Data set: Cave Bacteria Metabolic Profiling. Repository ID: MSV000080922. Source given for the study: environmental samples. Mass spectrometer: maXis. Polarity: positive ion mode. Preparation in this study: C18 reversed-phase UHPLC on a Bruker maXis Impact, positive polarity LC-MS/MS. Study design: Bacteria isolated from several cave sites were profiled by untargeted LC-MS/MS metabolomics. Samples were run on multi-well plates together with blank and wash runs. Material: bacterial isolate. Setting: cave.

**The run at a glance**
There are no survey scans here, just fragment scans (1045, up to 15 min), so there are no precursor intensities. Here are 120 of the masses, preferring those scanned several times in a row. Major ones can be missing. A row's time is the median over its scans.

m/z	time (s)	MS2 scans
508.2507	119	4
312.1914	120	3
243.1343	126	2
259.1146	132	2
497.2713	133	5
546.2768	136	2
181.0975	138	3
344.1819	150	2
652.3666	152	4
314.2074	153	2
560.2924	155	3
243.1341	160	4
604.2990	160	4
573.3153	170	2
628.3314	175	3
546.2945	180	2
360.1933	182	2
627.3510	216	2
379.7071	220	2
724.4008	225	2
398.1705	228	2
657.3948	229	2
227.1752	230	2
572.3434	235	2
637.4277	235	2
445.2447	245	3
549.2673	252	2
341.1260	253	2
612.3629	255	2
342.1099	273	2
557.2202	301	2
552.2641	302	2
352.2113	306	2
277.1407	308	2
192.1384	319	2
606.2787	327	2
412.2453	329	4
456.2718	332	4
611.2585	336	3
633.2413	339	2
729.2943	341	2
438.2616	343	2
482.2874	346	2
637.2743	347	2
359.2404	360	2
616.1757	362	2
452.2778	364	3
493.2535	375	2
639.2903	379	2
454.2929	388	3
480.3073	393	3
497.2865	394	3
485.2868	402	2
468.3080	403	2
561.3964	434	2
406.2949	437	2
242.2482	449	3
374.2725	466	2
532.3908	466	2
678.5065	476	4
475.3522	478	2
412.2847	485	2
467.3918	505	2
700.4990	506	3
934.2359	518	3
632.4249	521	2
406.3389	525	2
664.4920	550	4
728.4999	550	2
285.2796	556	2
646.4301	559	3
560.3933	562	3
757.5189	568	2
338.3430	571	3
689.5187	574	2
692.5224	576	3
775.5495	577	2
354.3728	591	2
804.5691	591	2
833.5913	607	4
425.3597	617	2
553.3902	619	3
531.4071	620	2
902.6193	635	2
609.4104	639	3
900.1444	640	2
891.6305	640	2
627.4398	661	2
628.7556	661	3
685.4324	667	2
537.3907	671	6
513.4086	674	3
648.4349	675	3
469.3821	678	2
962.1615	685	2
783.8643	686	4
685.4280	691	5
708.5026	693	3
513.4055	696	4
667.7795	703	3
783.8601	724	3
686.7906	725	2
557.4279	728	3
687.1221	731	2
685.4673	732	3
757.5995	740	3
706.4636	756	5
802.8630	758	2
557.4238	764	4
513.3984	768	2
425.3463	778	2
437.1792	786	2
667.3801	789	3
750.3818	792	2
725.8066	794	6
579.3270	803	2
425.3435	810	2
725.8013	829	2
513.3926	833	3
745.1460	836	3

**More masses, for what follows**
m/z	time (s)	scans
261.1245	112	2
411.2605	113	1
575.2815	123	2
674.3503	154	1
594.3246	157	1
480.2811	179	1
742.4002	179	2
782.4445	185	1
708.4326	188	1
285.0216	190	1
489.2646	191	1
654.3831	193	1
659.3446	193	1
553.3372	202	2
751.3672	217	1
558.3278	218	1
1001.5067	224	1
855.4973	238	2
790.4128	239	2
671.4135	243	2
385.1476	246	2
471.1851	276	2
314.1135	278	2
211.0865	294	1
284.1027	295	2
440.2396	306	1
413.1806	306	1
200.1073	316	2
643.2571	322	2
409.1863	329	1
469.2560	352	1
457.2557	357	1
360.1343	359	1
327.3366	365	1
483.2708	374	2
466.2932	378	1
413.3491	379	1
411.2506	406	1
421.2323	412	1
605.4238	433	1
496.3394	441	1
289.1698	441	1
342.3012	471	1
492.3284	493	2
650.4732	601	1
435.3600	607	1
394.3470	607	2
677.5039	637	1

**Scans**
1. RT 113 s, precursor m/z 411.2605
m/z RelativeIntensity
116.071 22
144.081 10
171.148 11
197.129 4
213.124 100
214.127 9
[M+H]+ of C20H34N4O5; probably CC(C)C(N)C(=O)NC(C(=O)N1CCCC1C(=O)N1CCCC1C(=O)O)C(C)C or a near isomer.
Peak formulas, by exact mass: 213.124 C10H17N2O3+ | 197.129 C10H17N2O2+ | 171.148 C9H19N2O+ | 144.081 C10H10N+ | 116.071 C5H10NO2+

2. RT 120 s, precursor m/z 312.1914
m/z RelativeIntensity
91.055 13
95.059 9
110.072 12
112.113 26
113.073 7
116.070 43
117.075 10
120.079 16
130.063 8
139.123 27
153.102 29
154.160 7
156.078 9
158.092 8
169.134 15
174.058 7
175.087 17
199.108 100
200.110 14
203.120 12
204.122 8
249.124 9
[M+H]+ of C15H25N3O4; a weak lead is Val-pro-pro, CC(C)C(N)C(=O)N1CCCC1C(=O)N1CCCC1C(=O)O or something close to it. A better scan would help confirm this.
Chance of each structure for C15H25N3O4 [M+H]+: Val-pro-pro, CC(C)C(N)C(=O)N1CCCC1C(=O)N1CCCC1C(=O)O: 35% | not listed: 65%
Peak formulas, by exact mass: 249.124 C13H17N2O3+ | 204.122 C9H18NO4+ | 203.120 C12H15N2O+ | 199.108 C9H15N2O3+ | 169.134 C9H17N2O+ | 158.092 C6H12N3O2+ | 154.160 C10H20N+ | 153.102 C8H13N2O+ | 139.123 C8H15N2+ | 116.070 C5H10NO2+ | 113.073 C5H9N2O+ | 112.113 C7H14N+ | 110.072 C5H8N3+ | 95.059 C5H7N2+ | 91.055 C7H7+

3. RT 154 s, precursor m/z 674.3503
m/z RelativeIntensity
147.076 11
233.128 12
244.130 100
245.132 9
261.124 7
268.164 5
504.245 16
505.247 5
[M+H]+ of C32H47N7O9; a weak lead is CC(N)C(=O)NC(C(=O)N1CCCC1C(=O)NC(Cc1ccc(O)cc1)C(=O)N1CCCC1C(=O)NC(CCC(N)=O)C(=O)O)C(C)C or something close to it.
Peak formulas, by exact mass: 261.124 C14H17N2O3+ | 233.128 C13H17N2O2+ | 147.076 C5H11N2O3+

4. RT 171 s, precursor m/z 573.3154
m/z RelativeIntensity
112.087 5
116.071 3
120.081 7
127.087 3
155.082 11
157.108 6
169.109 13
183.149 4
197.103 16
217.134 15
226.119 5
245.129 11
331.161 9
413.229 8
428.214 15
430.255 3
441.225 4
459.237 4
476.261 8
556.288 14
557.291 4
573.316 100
[M+H]+ of C27H40N8O6; a weak lead is NC(N)=NCCCC(N)C(=O)NCC(=O)N1CCCC1C(=O)NC(Cc1ccccc1)C(=O)N1CCCC1C(=O)O or something close to it.
Chance of each structure for C27H40N8O6 [M+H]+: NC(N)=NCCCC(N)C(=O)NCC(=O)N1CCCC1C(=O)NC(Cc1ccccc1)C(=O)N1CCCC1C(=O)O: 11% | not listed: 89%
Peak formulas, by exact mass: 573.316 C27H41N8O6+ (precursor) | 556.288 C27H38N7O6+ (NH3 lost) | 476.261 C22H34N7O5+ (C5H7NO lost) | 459.237 C22H31N6O5+ | 226.119 C10H16N3O3+ | 217.134 C13H17N2O+ | 183.149 C10H19N2O+ | 169.109 C7H13N4O+ | 157.108 C6H13N4O+ | 155.082 C7H11N2O2+ | 127.087 C6H11N2O+ | 120.081 C8H10N+ | 116.071 C5H10NO2+ | 112.087 C5H10N3+

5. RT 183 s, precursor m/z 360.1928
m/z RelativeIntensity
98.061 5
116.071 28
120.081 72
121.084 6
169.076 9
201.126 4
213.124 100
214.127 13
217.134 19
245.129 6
[M+H]+ of C19H25N3O4; probably Phe-Pro-Pro, NC(Cc1ccccc1)C(=O)N1CCCC1C(=O)N1CCCC1C(=O)O or a near isomer.
Peak formulas, by exact mass: 245.129 C14H17N2O2+ | 217.134 C13H17N2O+ | 213.124 C10H17N2O3+ | 169.076 C11H9N2+ | 120.081 C8H10N+ | 116.071 C5H10NO2+ | 98.061 C5H8NO+

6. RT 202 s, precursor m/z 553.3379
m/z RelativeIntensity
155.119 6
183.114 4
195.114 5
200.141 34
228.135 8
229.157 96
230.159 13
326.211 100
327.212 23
[M+H]+ of C26H44N6O7; a weak lead is CCC(C)C(NC(=O)C(N)CC(N)=O)C(=O)N1CCCC1C(=O)N1CCCC1C(=O)NC(CC(C)C)C(=O)O or something close to it. A better scan would help confirm this.
Peak formulas, by exact mass: 228.135 C10H18N3O3+ | 195.114 C10H15N2O2+ | 183.114 C9H15N2O2+ | 155.119 C8H15N2O+

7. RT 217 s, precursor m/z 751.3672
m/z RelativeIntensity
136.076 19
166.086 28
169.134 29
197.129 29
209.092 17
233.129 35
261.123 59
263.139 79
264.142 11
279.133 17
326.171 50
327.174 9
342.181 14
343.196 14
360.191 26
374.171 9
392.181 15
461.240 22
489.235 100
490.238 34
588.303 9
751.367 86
[M+H]+ of C38H50N6O10; probably CC(C)C(NC(=O)C1CCCN1C(=O)C(N)Cc1ccc(O)cc1)C(=O)NC(CCC(=O)O)C(=O)N1CCCC1C(=O)NC(Cc1ccccc1)C(=O)O or a near isomer.
Peak formulas, by exact mass: 751.367 C38H51N6O10+ (precursor) | 263.139 C14H19N2O3+ | 261.123 C14H17N2O3+ | 233.129 C13H17N2O2+ | 209.092 C10H13N2O3+ | 197.129 C10H17N2O2+ | 169.134 C9H17N2O+ | 166.086 C9H12NO2+ | 136.076 C8H10NO+

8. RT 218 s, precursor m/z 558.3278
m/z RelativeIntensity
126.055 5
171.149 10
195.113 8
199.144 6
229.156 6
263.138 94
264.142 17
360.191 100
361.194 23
[M+H]+ of C29H43N5O6; probably CC(C)C(N)C(=O)NC(C(=O)N1CCCC1C(=O)N1CCCC1C(=O)NC(Cc1ccccc1)C(=O)O)C(C)C or a near isomer. Class: Polypeptides.
Peak formulas, by exact mass: 263.138 C14H19N2O3+ | 229.156 C11H21N2O3+ | 199.144 C10H19N2O2+ | 195.113 C10H15N2O2+ | 171.149 C9H19N2O+ | 126.055 C6H8NO2+

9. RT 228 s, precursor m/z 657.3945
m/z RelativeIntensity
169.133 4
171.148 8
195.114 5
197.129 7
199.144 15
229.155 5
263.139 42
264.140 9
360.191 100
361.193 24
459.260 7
[M+H]+ of C34H52N6O7; probably CC(C)C(N)C(=O)NC(C(=O)NC(C(=O)N1CCCC1C(=O)N1CCCC1C(=O)NC(Cc1ccccc1)C(=O)O)C(C)C)C(C)C or a near isomer.
Peak formulas, by exact mass: 263.139 C14H19N2O3+ | 229.155 C11H21N2O3+ | 199.144 C10H19N2O2+ | 197.129 C10H17N2O2+ | 195.114 C10H15N2O2+ | 171.148 C9H19N2O+ | 169.133 C9H17N2O+

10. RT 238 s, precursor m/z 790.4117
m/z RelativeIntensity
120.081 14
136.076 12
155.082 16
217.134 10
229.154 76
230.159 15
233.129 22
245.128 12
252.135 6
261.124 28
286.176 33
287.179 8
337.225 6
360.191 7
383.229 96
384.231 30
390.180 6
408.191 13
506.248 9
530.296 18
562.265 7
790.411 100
[M+H]+ of C41H55N7O9; probably CCC(C)C(NC(=O)C1CCCN1C(=O)CNC(=O)C1CCCN1C(=O)C(Cc1ccccc1)NC(=O)C1CCCN1C(=O)C(N)Cc1ccc(O)cc1)C(=O)O or a near isomer.
Peak formulas, by exact mass: 790.411 C41H56N7O9+ (precursor) | 261.124 C14H17N2O3+ | 245.128 C14H17N2O2+ | 233.129 C13H17N2O2+ | 229.154 C11H21N2O3+ | 217.134 C13H17N2O+ | 155.082 C7H11N2O2+ | 136.076 C8H10NO+ | 120.081 C8H10N+

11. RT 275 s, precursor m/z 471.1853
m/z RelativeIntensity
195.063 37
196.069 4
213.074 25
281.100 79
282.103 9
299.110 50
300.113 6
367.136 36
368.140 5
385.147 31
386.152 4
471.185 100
Likely CC(O)CC(=O)OC(C)CC(=O)OC(C)CC(=O)OC(C)CC(=O)OC(C)CC(=O)O (C20H32O11, [M+Na]+).
Chance of each structure for C20H32O11 [M+Na]+: CC(O)CC(=O)OC(C)CC(=O)OC(C)CC(=O)OC(C)CC(=O)OC(C)CC(=O)O: 78% | not listed: 22%

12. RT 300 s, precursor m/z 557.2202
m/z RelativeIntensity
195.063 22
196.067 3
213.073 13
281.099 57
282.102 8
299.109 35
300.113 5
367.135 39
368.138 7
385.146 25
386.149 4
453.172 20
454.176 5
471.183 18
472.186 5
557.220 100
Likely CC(O)CC(=O)OC(C)CC(=O)OC(C)CC(=O)OC(C)CC(=O)OC(C)CC(=O)OC(C)CC(=O)O (C24H38O13, [M+Na]+).
Chance of each structure for C24H38O13 [M+Na]+: CC(O)CC(=O)OC(C)CC(=O)OC(C)CC(=O)OC(C)CC(=O)OC(C)CC(=O)OC(C)CC(=O)O: 79% | not listed: 21%
Peak formulas, by exact mass: 557.220 C24H38NaO13+ (precursor) | 213.073 C8H14NaO5+ | 195.063 C8H12NaO4+

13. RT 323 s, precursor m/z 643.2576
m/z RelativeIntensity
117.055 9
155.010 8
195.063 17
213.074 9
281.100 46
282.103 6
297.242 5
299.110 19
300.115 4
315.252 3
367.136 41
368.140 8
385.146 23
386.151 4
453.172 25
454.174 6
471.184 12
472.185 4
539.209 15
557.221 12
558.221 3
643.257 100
Likely CC(O)CC(=O)OC(C)CC(=O)OC(C)CC(=O)OC(C)CC(=O)OC(C)CC(=O)OC(C)CC(=O)OC(C)CC(=O)O (C28H44O15, [M+Na]+).
Chance of each structure for C28H44O15 [M+Na]+: CC(O)CC(=O)OC(C)CC(=O)OC(C)CC(=O)OC(C)CC(=O)OC(C)CC(=O)OC(C)CC(=O)OC(C)CC(=O)O: 78% | not listed: 22%
Peak formulas, by exact mass: 643.257 C28H44NaO15+ (precursor) | 315.252 C18H35O4+ | 195.063 C8H12NaO4+ | 117.055 C5H9O3+

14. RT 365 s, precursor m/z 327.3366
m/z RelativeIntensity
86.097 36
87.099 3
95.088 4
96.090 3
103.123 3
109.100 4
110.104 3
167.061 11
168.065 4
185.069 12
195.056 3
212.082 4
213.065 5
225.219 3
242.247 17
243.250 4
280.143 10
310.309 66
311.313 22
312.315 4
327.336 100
[M+H]+ of C20H42N2O; a weak lead is N-(12-aminododecyl)octanamide, CCCCCCCC(=O)NCCCCCCCCCCCCN or something close to it.
Peak formulas, by exact mass: 327.336 C20H43N2O+ (precursor) | 310.309 C20H40NO+ (NH3 lost) | 242.247 C15H32NO+ (C5H11N lost) | 225.219 C15H29O+ | 109.100 C8H13+ | 103.123 C5H15N2+ | 86.097 C5H12N+

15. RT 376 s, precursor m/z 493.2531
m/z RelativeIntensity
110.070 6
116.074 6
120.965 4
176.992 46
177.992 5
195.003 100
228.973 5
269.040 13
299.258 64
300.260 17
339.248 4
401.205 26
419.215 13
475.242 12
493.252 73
Likely the lipid LPG 15:0 (C21H43O9P, [M+Na]+).
Peak formulas, by exact mass: 493.252 C21H43NaO9P+ (precursor) | 475.242 C21H41NaO8P+ (H2O lost) | 299.258 C18H35O3+ | 195.003 C3H9NaO6P+ | 176.992 C3H7NaO5P+

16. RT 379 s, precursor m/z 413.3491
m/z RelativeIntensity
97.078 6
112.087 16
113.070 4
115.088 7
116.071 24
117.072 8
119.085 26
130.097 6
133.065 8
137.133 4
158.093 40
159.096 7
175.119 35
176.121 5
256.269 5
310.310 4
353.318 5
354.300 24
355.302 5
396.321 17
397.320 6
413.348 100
Tentative: C16:0 N-Acyl Arginine (C22H44N4O3, [M+H]+), CCCCCCCCCCCCCCCC(=O)NC(CCCN=C(N)N)C(=O)O, or a close isomer. Chain isomers are possible.
Peak formulas, by exact mass: 413.348 C22H45N4O3+ (precursor) | 396.321 C22H42N3O3+ (NH3 lost) | 354.300 C21H40NO3+ (CH5N3 lost) | 353.318 C21H41N2O2+ (CH4N2O lost) | 310.310 C20H40NO+ | 175.119 C6H15N4O2+ | 158.093 C6H12N3O2+ | 137.133 C10H17+ | 130.097 C5H12N3O+ | 116.071 C5H10NO2+ | 115.088 C5H11N2O+ | 113.070 C5H9N2O+ | 112.087 C5H10N3+ | 97.078 C5H9N2+

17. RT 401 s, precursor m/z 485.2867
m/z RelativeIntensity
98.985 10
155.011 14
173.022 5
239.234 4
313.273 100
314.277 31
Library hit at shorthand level: LPG 16:0 | C22H45O9P | [M+H]+.
Peak formulas, by exact mass: 313.273 C19H37O3+ | 155.011 C3H8O5P+

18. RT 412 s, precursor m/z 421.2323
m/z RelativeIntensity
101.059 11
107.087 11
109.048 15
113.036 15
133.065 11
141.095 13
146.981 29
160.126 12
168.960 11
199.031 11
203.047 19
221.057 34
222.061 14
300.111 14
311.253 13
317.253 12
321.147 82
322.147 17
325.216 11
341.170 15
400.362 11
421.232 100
Tentatively Tri(butoxyethyl)phosphate, CCCCOCCOP(=O)(OCCOCCCC)OCCOCCCC (C18H39O7P, [M+Na]+). Class: Organic phosphoric acids and derivatives.
Chance of each structure for C18H39O7P [M+Na]+: Tri(butoxyethyl)phosphate, CCCCOCCOP(=O)(OCCOCCCC)OCCOCCCC: 65% | not listed: 35%
Peak formulas, by exact mass: 421.232 C18H39NaO7P+ (precursor) | 341.170 C14H30O7P+ (C4H9Na lost) | 325.216 C15H34O5P+ (C3H5NaO2 lost) | 321.147 C12H27NaO6P+ | 311.253 C17H36NaO3+ | 146.981 C2H5NaO4P+ | 133.065 C9H9O+ | 109.048 C3H9O4+ | 107.087 C8H11+ | 101.059 C5H9O2+

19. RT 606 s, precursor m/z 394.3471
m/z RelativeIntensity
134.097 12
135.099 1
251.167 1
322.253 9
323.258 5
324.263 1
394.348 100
[M+H]+, C28H43N, CC(C)(C)CC(C)(C)c1ccc(Nc2ccc(C(C)(C)CC(C)(C)C)cc2)cc1, DODPA [level 2].
Peak formulas, by exact mass: 394.348 C28H44N+ (precursor) | 322.253 C23H32N+ (C5H12 lost) | 134.097 C9H12N+

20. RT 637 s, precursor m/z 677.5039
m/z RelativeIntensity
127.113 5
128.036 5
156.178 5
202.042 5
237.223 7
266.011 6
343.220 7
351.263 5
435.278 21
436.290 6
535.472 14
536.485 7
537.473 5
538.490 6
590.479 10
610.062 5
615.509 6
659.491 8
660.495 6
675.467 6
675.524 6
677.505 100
[M+Na]+ of C37H70N2O7; a weak lead is CC(C)CCCCCCCCCCCC(=O)OC(CCCCCCCCCCCC(C)C)CC(=O)NCC(=O)NC(CO)C(=O)O or something close to it. A better scan would help confirm this.
Chance of each structure for C37H70N2O7 [M+Na]+: CC(C)CCCCCCCCCCCC(=O)OC(CCCCCCCCCCCC(C)C)CC(=O)NCC(=O)NC(CO)C(=O)O: 35% | NAGlySer 15:0/17:0, CCCCCCCCCCCCCCC(=O)OC(CCCCCCCC)CCCCCCCC(=O)NCC(=O)NC(CO)C(=O)O: 5% | CCCC(C)CCCCCCCCCC(CC(=O)NCC(=O)NC(CO)C(=O)O)OC(=O)CCCCCCCCCCCC(C)C: 3% | not listed: 57%
Peak formulas, by exact mass: 677.505 C37H70N2NaO7+ (precursor) | 659.491 C37H68N2NaO6+ (H2O lost) | 615.509 C36H68N2NaO4+ (CH2O3 lost) | 538.490 C35H65NNaO+ | 536.485 C35H63NNaO+ | 435.278 C22H40N2NaO5+ | 237.223 C16H29O+ | 127.113 C8H15O+

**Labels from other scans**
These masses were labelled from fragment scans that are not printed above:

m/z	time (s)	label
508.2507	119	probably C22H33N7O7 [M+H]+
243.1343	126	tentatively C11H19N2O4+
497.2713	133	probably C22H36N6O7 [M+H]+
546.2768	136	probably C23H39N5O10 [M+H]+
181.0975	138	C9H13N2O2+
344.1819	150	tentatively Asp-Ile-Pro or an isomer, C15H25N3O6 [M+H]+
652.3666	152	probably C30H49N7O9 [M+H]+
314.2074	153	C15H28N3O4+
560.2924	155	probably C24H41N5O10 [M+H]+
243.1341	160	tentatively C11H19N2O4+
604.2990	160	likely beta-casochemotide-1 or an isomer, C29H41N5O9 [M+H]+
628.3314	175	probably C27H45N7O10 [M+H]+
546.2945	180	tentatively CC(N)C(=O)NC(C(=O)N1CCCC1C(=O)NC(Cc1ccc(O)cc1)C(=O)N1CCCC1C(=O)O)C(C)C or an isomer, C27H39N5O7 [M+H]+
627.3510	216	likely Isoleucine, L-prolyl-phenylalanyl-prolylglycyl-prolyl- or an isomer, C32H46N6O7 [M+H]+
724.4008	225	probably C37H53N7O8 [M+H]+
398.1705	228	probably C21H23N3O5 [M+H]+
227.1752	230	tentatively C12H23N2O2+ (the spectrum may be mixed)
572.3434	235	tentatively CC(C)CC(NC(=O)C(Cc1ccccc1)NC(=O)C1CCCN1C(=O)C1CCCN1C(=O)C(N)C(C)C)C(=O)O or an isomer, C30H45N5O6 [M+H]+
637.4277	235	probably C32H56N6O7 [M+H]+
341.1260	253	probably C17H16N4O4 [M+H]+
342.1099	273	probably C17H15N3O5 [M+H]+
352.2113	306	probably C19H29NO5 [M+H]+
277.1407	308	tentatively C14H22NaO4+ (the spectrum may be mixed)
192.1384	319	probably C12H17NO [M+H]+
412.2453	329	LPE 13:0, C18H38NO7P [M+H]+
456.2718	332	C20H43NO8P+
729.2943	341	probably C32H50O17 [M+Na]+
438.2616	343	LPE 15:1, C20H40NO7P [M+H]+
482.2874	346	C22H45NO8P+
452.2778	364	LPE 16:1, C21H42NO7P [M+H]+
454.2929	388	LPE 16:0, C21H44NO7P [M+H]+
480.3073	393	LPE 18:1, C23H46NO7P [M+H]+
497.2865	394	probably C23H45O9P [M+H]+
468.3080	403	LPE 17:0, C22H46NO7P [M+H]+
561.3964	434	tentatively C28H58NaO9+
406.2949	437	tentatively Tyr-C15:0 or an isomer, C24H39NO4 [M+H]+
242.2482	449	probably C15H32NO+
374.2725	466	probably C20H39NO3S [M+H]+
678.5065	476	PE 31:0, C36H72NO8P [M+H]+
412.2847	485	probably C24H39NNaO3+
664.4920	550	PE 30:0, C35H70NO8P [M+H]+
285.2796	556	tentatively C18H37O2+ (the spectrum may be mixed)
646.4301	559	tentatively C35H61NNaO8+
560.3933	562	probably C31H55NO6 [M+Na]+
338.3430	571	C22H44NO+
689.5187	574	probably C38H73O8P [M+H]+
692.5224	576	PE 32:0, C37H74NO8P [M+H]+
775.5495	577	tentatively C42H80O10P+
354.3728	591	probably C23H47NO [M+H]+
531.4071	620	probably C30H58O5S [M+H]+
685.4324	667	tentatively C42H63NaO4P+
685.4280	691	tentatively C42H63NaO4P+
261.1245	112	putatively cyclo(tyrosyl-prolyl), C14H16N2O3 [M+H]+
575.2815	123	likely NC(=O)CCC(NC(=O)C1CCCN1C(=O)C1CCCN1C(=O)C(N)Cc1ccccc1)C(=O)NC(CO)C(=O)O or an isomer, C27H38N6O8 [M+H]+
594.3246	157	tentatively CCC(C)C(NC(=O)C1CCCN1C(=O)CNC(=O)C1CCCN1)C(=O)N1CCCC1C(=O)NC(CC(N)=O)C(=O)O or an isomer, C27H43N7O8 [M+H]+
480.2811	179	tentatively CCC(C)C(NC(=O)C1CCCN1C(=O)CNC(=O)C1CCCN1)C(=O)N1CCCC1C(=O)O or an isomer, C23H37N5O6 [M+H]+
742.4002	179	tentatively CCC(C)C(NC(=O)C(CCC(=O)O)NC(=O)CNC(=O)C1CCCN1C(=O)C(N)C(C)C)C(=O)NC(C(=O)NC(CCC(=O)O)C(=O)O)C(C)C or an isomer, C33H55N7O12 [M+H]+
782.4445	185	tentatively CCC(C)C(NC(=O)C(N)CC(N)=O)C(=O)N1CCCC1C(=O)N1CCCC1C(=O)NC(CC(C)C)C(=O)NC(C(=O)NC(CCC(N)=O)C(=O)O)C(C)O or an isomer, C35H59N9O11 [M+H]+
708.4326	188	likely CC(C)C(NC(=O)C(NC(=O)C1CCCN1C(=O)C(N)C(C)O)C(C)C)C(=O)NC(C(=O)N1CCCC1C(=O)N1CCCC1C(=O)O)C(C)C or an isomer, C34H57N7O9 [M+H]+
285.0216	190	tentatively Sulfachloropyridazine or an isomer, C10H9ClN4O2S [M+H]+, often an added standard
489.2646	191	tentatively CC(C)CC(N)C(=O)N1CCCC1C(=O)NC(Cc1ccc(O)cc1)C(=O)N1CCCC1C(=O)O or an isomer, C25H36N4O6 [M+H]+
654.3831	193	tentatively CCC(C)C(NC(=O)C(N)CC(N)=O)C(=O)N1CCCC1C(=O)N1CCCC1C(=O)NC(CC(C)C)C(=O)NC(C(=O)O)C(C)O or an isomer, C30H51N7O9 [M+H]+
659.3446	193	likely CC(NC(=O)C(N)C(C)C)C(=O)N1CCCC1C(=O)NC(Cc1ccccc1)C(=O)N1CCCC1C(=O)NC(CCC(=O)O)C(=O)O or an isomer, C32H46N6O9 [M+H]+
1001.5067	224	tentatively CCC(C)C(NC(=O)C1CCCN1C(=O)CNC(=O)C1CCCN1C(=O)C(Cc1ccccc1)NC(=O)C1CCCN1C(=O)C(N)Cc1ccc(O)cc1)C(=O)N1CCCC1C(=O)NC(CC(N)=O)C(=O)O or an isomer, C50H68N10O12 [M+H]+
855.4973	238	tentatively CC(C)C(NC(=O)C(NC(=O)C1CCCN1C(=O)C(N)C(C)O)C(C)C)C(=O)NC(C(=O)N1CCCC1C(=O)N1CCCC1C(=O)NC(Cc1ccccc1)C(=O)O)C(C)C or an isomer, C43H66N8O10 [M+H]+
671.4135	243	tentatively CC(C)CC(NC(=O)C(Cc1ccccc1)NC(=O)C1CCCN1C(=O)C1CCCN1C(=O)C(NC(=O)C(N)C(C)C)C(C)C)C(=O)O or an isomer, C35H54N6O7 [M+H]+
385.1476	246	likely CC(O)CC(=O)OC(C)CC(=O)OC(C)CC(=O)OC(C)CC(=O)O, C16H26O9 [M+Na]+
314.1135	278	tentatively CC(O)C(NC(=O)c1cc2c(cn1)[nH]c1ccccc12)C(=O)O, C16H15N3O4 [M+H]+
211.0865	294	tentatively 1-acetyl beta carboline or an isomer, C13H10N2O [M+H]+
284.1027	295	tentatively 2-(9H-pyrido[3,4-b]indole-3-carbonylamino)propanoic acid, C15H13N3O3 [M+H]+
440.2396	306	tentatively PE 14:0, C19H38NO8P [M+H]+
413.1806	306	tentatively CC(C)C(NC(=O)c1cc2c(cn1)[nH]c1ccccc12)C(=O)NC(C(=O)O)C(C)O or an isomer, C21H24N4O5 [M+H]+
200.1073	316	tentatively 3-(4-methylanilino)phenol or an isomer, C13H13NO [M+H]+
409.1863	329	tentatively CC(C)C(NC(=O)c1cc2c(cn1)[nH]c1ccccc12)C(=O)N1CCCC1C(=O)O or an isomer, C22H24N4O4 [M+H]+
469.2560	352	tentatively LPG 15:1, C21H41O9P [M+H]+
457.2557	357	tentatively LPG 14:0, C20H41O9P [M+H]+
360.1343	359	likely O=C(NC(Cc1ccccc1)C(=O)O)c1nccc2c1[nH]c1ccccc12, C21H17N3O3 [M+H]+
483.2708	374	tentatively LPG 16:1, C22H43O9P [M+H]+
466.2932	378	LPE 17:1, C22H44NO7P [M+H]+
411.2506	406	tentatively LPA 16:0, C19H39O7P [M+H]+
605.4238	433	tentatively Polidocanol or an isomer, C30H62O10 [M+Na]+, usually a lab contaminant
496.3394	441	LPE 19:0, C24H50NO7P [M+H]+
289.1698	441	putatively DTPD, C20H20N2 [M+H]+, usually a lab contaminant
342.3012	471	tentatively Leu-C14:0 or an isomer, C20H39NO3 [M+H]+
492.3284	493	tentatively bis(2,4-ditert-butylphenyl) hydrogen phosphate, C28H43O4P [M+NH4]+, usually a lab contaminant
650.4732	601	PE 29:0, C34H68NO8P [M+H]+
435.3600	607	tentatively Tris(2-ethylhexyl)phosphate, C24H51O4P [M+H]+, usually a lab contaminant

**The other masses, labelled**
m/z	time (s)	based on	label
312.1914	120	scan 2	tentatively Val-pro-pro or an isomer, C15H25N3O4 [M+H]+
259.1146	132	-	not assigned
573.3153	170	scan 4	tentatively NC(N)=NCCCC(N)C(=O)NCC(=O)N1CCCC1C(=O)NC(Cc1ccccc1)C(=O)N1CCCC1C(=O)O or an isomer, C27H40N8O6 [M+H]+
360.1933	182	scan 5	likely Phe-Pro-Pro or an isomer, C19H25N3O4 [M+H]+
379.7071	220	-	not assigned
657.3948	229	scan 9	likely CC(C)C(N)C(=O)NC(C(=O)NC(C(=O)N1CCCC1C(=O)N1CCCC1C(=O)NC(Cc1ccccc1)C(=O)O)C(C)C)C(C)C or an isomer, C34H52N6O7 [M+H]+
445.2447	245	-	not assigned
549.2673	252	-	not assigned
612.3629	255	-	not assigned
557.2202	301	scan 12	likely CC(O)CC(=O)OC(C)CC(=O)OC(C)CC(=O)OC(C)CC(=O)OC(C)CC(=O)OC(C)CC(=O)O, C24H38O13 [M+Na]+, usually a lab contaminant
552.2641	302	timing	probably [M+NH4]+ of the molecule that gives 557.2202 (C24H38O13), usually a lab contaminant
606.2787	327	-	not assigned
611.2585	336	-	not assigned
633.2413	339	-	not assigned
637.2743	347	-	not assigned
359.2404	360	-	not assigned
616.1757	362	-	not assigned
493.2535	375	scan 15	likely LPG 15:0, C21H43O9P [M+Na]+
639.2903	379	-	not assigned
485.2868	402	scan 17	putatively LPG 16:0, C22H45O9P [M+H]+
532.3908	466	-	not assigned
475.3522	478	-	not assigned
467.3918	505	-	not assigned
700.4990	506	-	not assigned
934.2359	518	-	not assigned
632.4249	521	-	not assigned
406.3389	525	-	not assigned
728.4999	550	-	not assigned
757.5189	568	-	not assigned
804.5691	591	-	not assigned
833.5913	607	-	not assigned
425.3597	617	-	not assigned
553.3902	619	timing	probably [M+Na]+ of the molecule that gives 531.4071 (C30H58O5S)
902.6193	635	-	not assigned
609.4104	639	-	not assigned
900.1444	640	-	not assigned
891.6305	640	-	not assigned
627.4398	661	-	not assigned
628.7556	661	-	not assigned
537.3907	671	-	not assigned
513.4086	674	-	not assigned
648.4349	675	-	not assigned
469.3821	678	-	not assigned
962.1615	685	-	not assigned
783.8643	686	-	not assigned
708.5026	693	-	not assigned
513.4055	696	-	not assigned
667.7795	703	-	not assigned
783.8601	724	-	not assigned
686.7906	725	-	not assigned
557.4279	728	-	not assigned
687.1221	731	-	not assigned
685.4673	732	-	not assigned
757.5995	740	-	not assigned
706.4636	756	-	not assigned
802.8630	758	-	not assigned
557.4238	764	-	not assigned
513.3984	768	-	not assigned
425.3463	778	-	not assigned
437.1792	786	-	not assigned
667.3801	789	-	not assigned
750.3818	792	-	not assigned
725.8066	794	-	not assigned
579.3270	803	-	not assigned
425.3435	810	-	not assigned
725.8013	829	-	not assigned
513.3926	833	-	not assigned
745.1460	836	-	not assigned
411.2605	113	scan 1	likely CC(C)C(N)C(=O)NC(C(=O)N1CCCC1C(=O)N1CCCC1C(=O)O)C(C)C or an isomer, C20H34N4O5 [M+H]+
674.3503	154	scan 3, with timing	tentatively CC(N)C(=O)NC(C(=O)N1CCCC1C(=O)NC(Cc1ccc(O)cc1)C(=O)N1CCCC1C(=O)NC(CCC(N)=O)C(=O)O)C(C)C or an isomer, C32H47N7O9 [M+H]+, though it may just be [M+Na]+ of the molecule that gives 652.3666 (C30H49N7O9)
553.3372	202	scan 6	tentatively CCC(C)C(NC(=O)C(N)CC(N)=O)C(=O)N1CCCC1C(=O)N1CCCC1C(=O)NC(CC(C)C)C(=O)O or an isomer, C26H44N6O7 [M+H]+
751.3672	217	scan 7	likely CC(C)C(NC(=O)C1CCCN1C(=O)C(N)Cc1ccc(O)cc1)C(=O)NC(CCC(=O)O)C(=O)N1CCCC1C(=O)NC(Cc1ccccc1)C(=O)O or an isomer, C38H50N6O10 [M+H]+
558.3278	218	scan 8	likely CC(C)C(N)C(=O)NC(C(=O)N1CCCC1C(=O)N1CCCC1C(=O)NC(Cc1ccccc1)C(=O)O)C(C)C or an isomer, C29H43N5O6 [M+H]+
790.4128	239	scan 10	likely CCC(C)C(NC(=O)C1CCCN1C(=O)CNC(=O)C1CCCN1C(=O)C(Cc1ccccc1)NC(=O)C1CCCN1C(=O)C(N)Cc1ccc(O)cc1)C(=O)O or an isomer, C41H55N7O9 [M+H]+
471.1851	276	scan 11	likely CC(O)CC(=O)OC(C)CC(=O)OC(C)CC(=O)OC(C)CC(=O)OC(C)CC(=O)O, C20H32O11 [M+Na]+
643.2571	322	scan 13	likely CC(O)CC(=O)OC(C)CC(=O)OC(C)CC(=O)OC(C)CC(=O)OC(C)CC(=O)OC(C)CC(=O)OC(C)CC(=O)O, C28H44O15 [M+Na]+, usually a lab contaminant
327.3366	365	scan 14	tentatively N-(12-aminododecyl)octanamide or an isomer, C20H42N2O [M+H]+, usually a lab contaminant
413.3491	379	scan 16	tentatively C16:0 N-Acyl Arginine or an isomer, C22H44N4O3 [M+H]+
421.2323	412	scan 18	tentatively Tri(butoxyethyl)phosphate, C18H39O7P [M+Na]+, usually a lab contaminant
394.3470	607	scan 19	putatively DODPA, C28H43N [M+H]+, usually a lab contaminant
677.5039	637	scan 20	tentatively CC(C)CCCCCCCCCCCC(=O)OC(CCCCCCCCCCCC(C)C)CC(=O)NCC(=O)NC(CO)C(=O)O or an isomer, C37H70N2O7 [M+Na]+

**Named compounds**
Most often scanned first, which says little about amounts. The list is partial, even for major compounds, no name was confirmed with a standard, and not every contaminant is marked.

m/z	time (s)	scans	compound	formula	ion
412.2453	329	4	LPE 13:0	C18H38NO7P	[M+H]+
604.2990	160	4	likely beta-casochemotide-1 or an isomer	C29H41N5O9	[M+H]+
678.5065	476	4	PE 31:0	C36H72NO8P	[M+H]+
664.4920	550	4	PE 30:0	C35H70NO8P	[M+H]+
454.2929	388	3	LPE 16:0	C21H44NO7P	[M+H]+
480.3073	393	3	LPE 18:1	C23H46NO7P	[M+H]+
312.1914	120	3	tentatively Val-pro-pro or an isomer	C15H25N3O4	[M+H]+
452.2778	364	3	LPE 16:1	C21H42NO7P	[M+H]+
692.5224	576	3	PE 32:0	C37H74NO8P	[M+H]+
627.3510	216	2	likely Isoleucine, L-prolyl-phenylalanyl-prolylglycyl-prolyl- or an isomer	C32H46N6O7	[M+H]+
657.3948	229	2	likely CC(C)C(N)C(=O)NC(C(=O)NC(C(=O)N1CCCC1C(=O)N1CCCC1C(=O)NC(Cc1ccccc1)C(=O)O)C(C)C)C(C)C or an isomer	C34H52N6O7	[M+H]+
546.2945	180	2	tentatively CC(N)C(=O)NC(C(=O)N1CCCC1C(=O)NC(Cc1ccc(O)cc1)C(=O)N1CCCC1C(=O)O)C(C)C or an isomer	C27H39N5O7	[M+H]+
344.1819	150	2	tentatively Asp-Ile-Pro or an isomer	C15H25N3O6	[M+H]+
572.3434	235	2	tentatively CC(C)CC(NC(=O)C(Cc1ccccc1)NC(=O)C1CCCN1C(=O)C1CCCN1C(=O)C(N)C(C)C)C(=O)O or an isomer	C30H45N5O6	[M+H]+
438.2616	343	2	LPE 15:1	C20H40NO7P	[M+H]+
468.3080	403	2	LPE 17:0	C22H46NO7P	[M+H]+
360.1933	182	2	likely Phe-Pro-Pro or an isomer	C19H25N3O4	[M+H]+
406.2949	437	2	tentatively Tyr-C15:0 or an isomer	C24H39NO4	[M+H]+
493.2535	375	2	likely LPG 15:0	C21H43O9P	[M+Na]+
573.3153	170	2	tentatively NC(N)=NCCCC(N)C(=O)NCC(=O)N1CCCC1C(=O)NC(Cc1ccccc1)C(=O)N1CCCC1C(=O)O or an isomer	C27H40N8O6	[M+H]+
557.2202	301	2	likely CC(O)CC(=O)OC(C)CC(=O)OC(C)CC(=O)OC(C)CC(=O)OC(C)CC(=O)OC(C)CC(=O)O, usually a lab contaminant	C24H38O13	[M+Na]+
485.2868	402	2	putatively LPG 16:0	C22H45O9P	[M+H]+
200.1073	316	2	tentatively 3-(4-methylanilino)phenol or an isomer	C13H13NO	[M+H]+
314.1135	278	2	tentatively CC(O)C(NC(=O)c1cc2c(cn1)[nH]c1ccccc12)C(=O)O	C16H15N3O4	[M+H]+
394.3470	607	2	putatively DODPA, usually a lab contaminant	C28H43N	[M+H]+
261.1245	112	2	putatively cyclo(tyrosyl-prolyl)	C14H16N2O3	[M+H]+
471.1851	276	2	likely CC(O)CC(=O)OC(C)CC(=O)OC(C)CC(=O)OC(C)CC(=O)OC(C)CC(=O)O	C20H32O11	[M+Na]+
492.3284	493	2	tentatively bis(2,4-ditert-butylphenyl) hydrogen phosphate, usually a lab contaminant	C28H43O4P	[M+NH4]+
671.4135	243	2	tentatively CC(C)CC(NC(=O)C(Cc1ccccc1)NC(=O)C1CCCN1C(=O)C1CCCN1C(=O)C(NC(=O)C(N)C(C)C)C(C)C)C(=O)O or an isomer	C35H54N6O7	[M+H]+
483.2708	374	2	tentatively LPG 16:1	C22H43O9P	[M+H]+
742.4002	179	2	tentatively CCC(C)C(NC(=O)C(CCC(=O)O)NC(=O)CNC(=O)C1CCCN1C(=O)C(N)C(C)C)C(=O)NC(C(=O)NC(CCC(=O)O)C(=O)O)C(C)C or an isomer	C33H55N7O12	[M+H]+
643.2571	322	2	likely CC(O)CC(=O)OC(C)CC(=O)OC(C)CC(=O)OC(C)CC(=O)OC(C)CC(=O)OC(C)CC(=O)OC(C)CC(=O)O, usually a lab contaminant	C28H44O15	[M+Na]+
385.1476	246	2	likely CC(O)CC(=O)OC(C)CC(=O)OC(C)CC(=O)OC(C)CC(=O)O	C16H26O9	[M+Na]+
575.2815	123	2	likely NC(=O)CCC(NC(=O)C1CCCN1C(=O)C1CCCN1C(=O)C(N)Cc1ccccc1)C(=O)NC(CO)C(=O)O or an isomer	C27H38N6O8	[M+H]+
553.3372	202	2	tentatively CCC(C)C(NC(=O)C(N)CC(N)=O)C(=O)N1CCCC1C(=O)N1CCCC1C(=O)NC(CC(C)C)C(=O)O or an isomer	C26H44N6O7	[M+H]+
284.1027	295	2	tentatively 2-(9H-pyrido[3,4-b]indole-3-carbonylamino)propanoic acid	C15H13N3O3	[M+H]+
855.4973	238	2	tentatively CC(C)C(NC(=O)C(NC(=O)C1CCCN1C(=O)C(N)C(C)O)C(C)C)C(=O)NC(C(=O)N1CCCC1C(=O)N1CCCC1C(=O)NC(Cc1ccccc1)C(=O)O)C(C)C or an isomer	C43H66N8O10	[M+H]+
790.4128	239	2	likely CCC(C)C(NC(=O)C1CCCN1C(=O)CNC(=O)C1CCCN1C(=O)C(Cc1ccccc1)NC(=O)C1CCCN1C(=O)C(N)Cc1ccc(O)cc1)C(=O)O or an isomer	C41H55N7O9	[M+H]+
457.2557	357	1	tentatively LPG 14:0	C20H41O9P	[M+H]+
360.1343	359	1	likely O=C(NC(Cc1ccccc1)C(=O)O)c1nccc2c1[nH]c1ccccc12	C21H17N3O3	[M+H]+
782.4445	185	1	tentatively CCC(C)C(NC(=O)C(N)CC(N)=O)C(=O)N1CCCC1C(=O)N1CCCC1C(=O)NC(CC(C)C)C(=O)NC(C(=O)NC(CCC(N)=O)C(=O)O)C(C)O or an isomer	C35H59N9O11	[M+H]+
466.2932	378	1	LPE 17:1	C22H44NO7P	[M+H]+
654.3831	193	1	tentatively CCC(C)C(NC(=O)C(N)CC(N)=O)C(=O)N1CCCC1C(=O)N1CCCC1C(=O)NC(CC(C)C)C(=O)NC(C(=O)O)C(C)O or an isomer	C30H51N7O9	[M+H]+
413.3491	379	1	tentatively C16:0 N-Acyl Arginine or an isomer	C22H44N4O3	[M+H]+
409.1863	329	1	tentatively CC(C)C(NC(=O)c1cc2c(cn1)[nH]c1ccccc12)C(=O)N1CCCC1C(=O)O or an isomer	C22H24N4O4	[M+H]+
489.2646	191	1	tentatively CC(C)CC(N)C(=O)N1CCCC1C(=O)NC(Cc1ccc(O)cc1)C(=O)N1CCCC1C(=O)O or an isomer	C25H36N4O6	[M+H]+
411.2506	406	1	tentatively LPA 16:0	C19H39O7P	[M+H]+
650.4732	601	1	PE 29:0	C34H68NO8P	[M+H]+
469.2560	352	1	tentatively LPG 15:1	C21H41O9P	[M+H]+
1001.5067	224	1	tentatively CCC(C)C(NC(=O)C1CCCN1C(=O)CNC(=O)C1CCCN1C(=O)C(Cc1ccccc1)NC(=O)C1CCCN1C(=O)C(N)Cc1ccc(O)cc1)C(=O)N1CCCC1C(=O)NC(CC(N)=O)C(=O)O or an isomer	C50H68N10O12	[M+H]+
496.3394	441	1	LPE 19:0	C24H50NO7P	[M+H]+
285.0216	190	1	tentatively Sulfachloropyridazine or an isomer, often an added standard	C10H9ClN4O2S	[M+H]+
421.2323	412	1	tentatively Tri(butoxyethyl)phosphate, usually a lab contaminant	C18H39O7P	[M+Na]+
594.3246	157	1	tentatively CCC(C)C(NC(=O)C1CCCN1C(=O)CNC(=O)C1CCCN1)C(=O)N1CCCC1C(=O)NC(CC(N)=O)C(=O)O or an isomer	C27H43N7O8	[M+H]+
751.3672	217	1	likely CC(C)C(NC(=O)C1CCCN1C(=O)C(N)Cc1ccc(O)cc1)C(=O)NC(CCC(=O)O)C(=O)N1CCCC1C(=O)NC(Cc1ccccc1)C(=O)O or an isomer	C38H50N6O10	[M+H]+
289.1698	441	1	putatively DTPD, usually a lab contaminant	C20H20N2	[M+H]+
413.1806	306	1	tentatively CC(C)C(NC(=O)c1cc2c(cn1)[nH]c1ccccc12)C(=O)NC(C(=O)O)C(C)O or an isomer	C21H24N4O5	[M+H]+
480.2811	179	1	tentatively CCC(C)C(NC(=O)C1CCCN1C(=O)CNC(=O)C1CCCN1)C(=O)N1CCCC1C(=O)O or an isomer	C23H37N5O6	[M+H]+
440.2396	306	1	tentatively PE 14:0	C19H38NO8P	[M+H]+
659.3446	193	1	likely CC(NC(=O)C(N)C(C)C)C(=O)N1CCCC1C(=O)NC(Cc1ccccc1)C(=O)N1CCCC1C(=O)NC(CCC(=O)O)C(=O)O or an isomer	C32H46N6O9	[M+H]+
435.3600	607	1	tentatively Tris(2-ethylhexyl)phosphate, usually a lab contaminant	C24H51O4P	[M+H]+
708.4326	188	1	likely CC(C)C(NC(=O)C(NC(=O)C1CCCN1C(=O)C(N)C(C)O)C(C)C)C(=O)NC(C(=O)N1CCCC1C(=O)N1CCCC1C(=O)O)C(C)C or an isomer	C34H57N7O9	[M+H]+
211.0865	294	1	tentatively 1-acetyl beta carboline or an isomer	C13H10N2O	[M+H]+
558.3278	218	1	likely CC(C)C(N)C(=O)NC(C(=O)N1CCCC1C(=O)N1CCCC1C(=O)NC(Cc1ccccc1)C(=O)O)C(C)C or an isomer	C29H43N5O6	[M+H]+
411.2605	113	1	likely CC(C)C(N)C(=O)NC(C(=O)N1CCCC1C(=O)N1CCCC1C(=O)O)C(C)C or an isomer	C20H34N4O5	[M+H]+
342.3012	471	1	tentatively Leu-C14:0 or an isomer	C20H39NO3	[M+H]+
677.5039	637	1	tentatively CC(C)CCCCCCCCCCCC(=O)OC(CCCCCCCCCCCC(C)C)CC(=O)NCC(=O)NC(CO)C(=O)O or an isomer	C37H70N2O7	[M+Na]+
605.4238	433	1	tentatively Polidocanol or an isomer, usually a lab contaminant	C30H62O10	[M+Na]+
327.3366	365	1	tentatively N-(12-aminododecyl)octanamide or an isomer, usually a lab contaminant	C20H42N2O	[M+H]+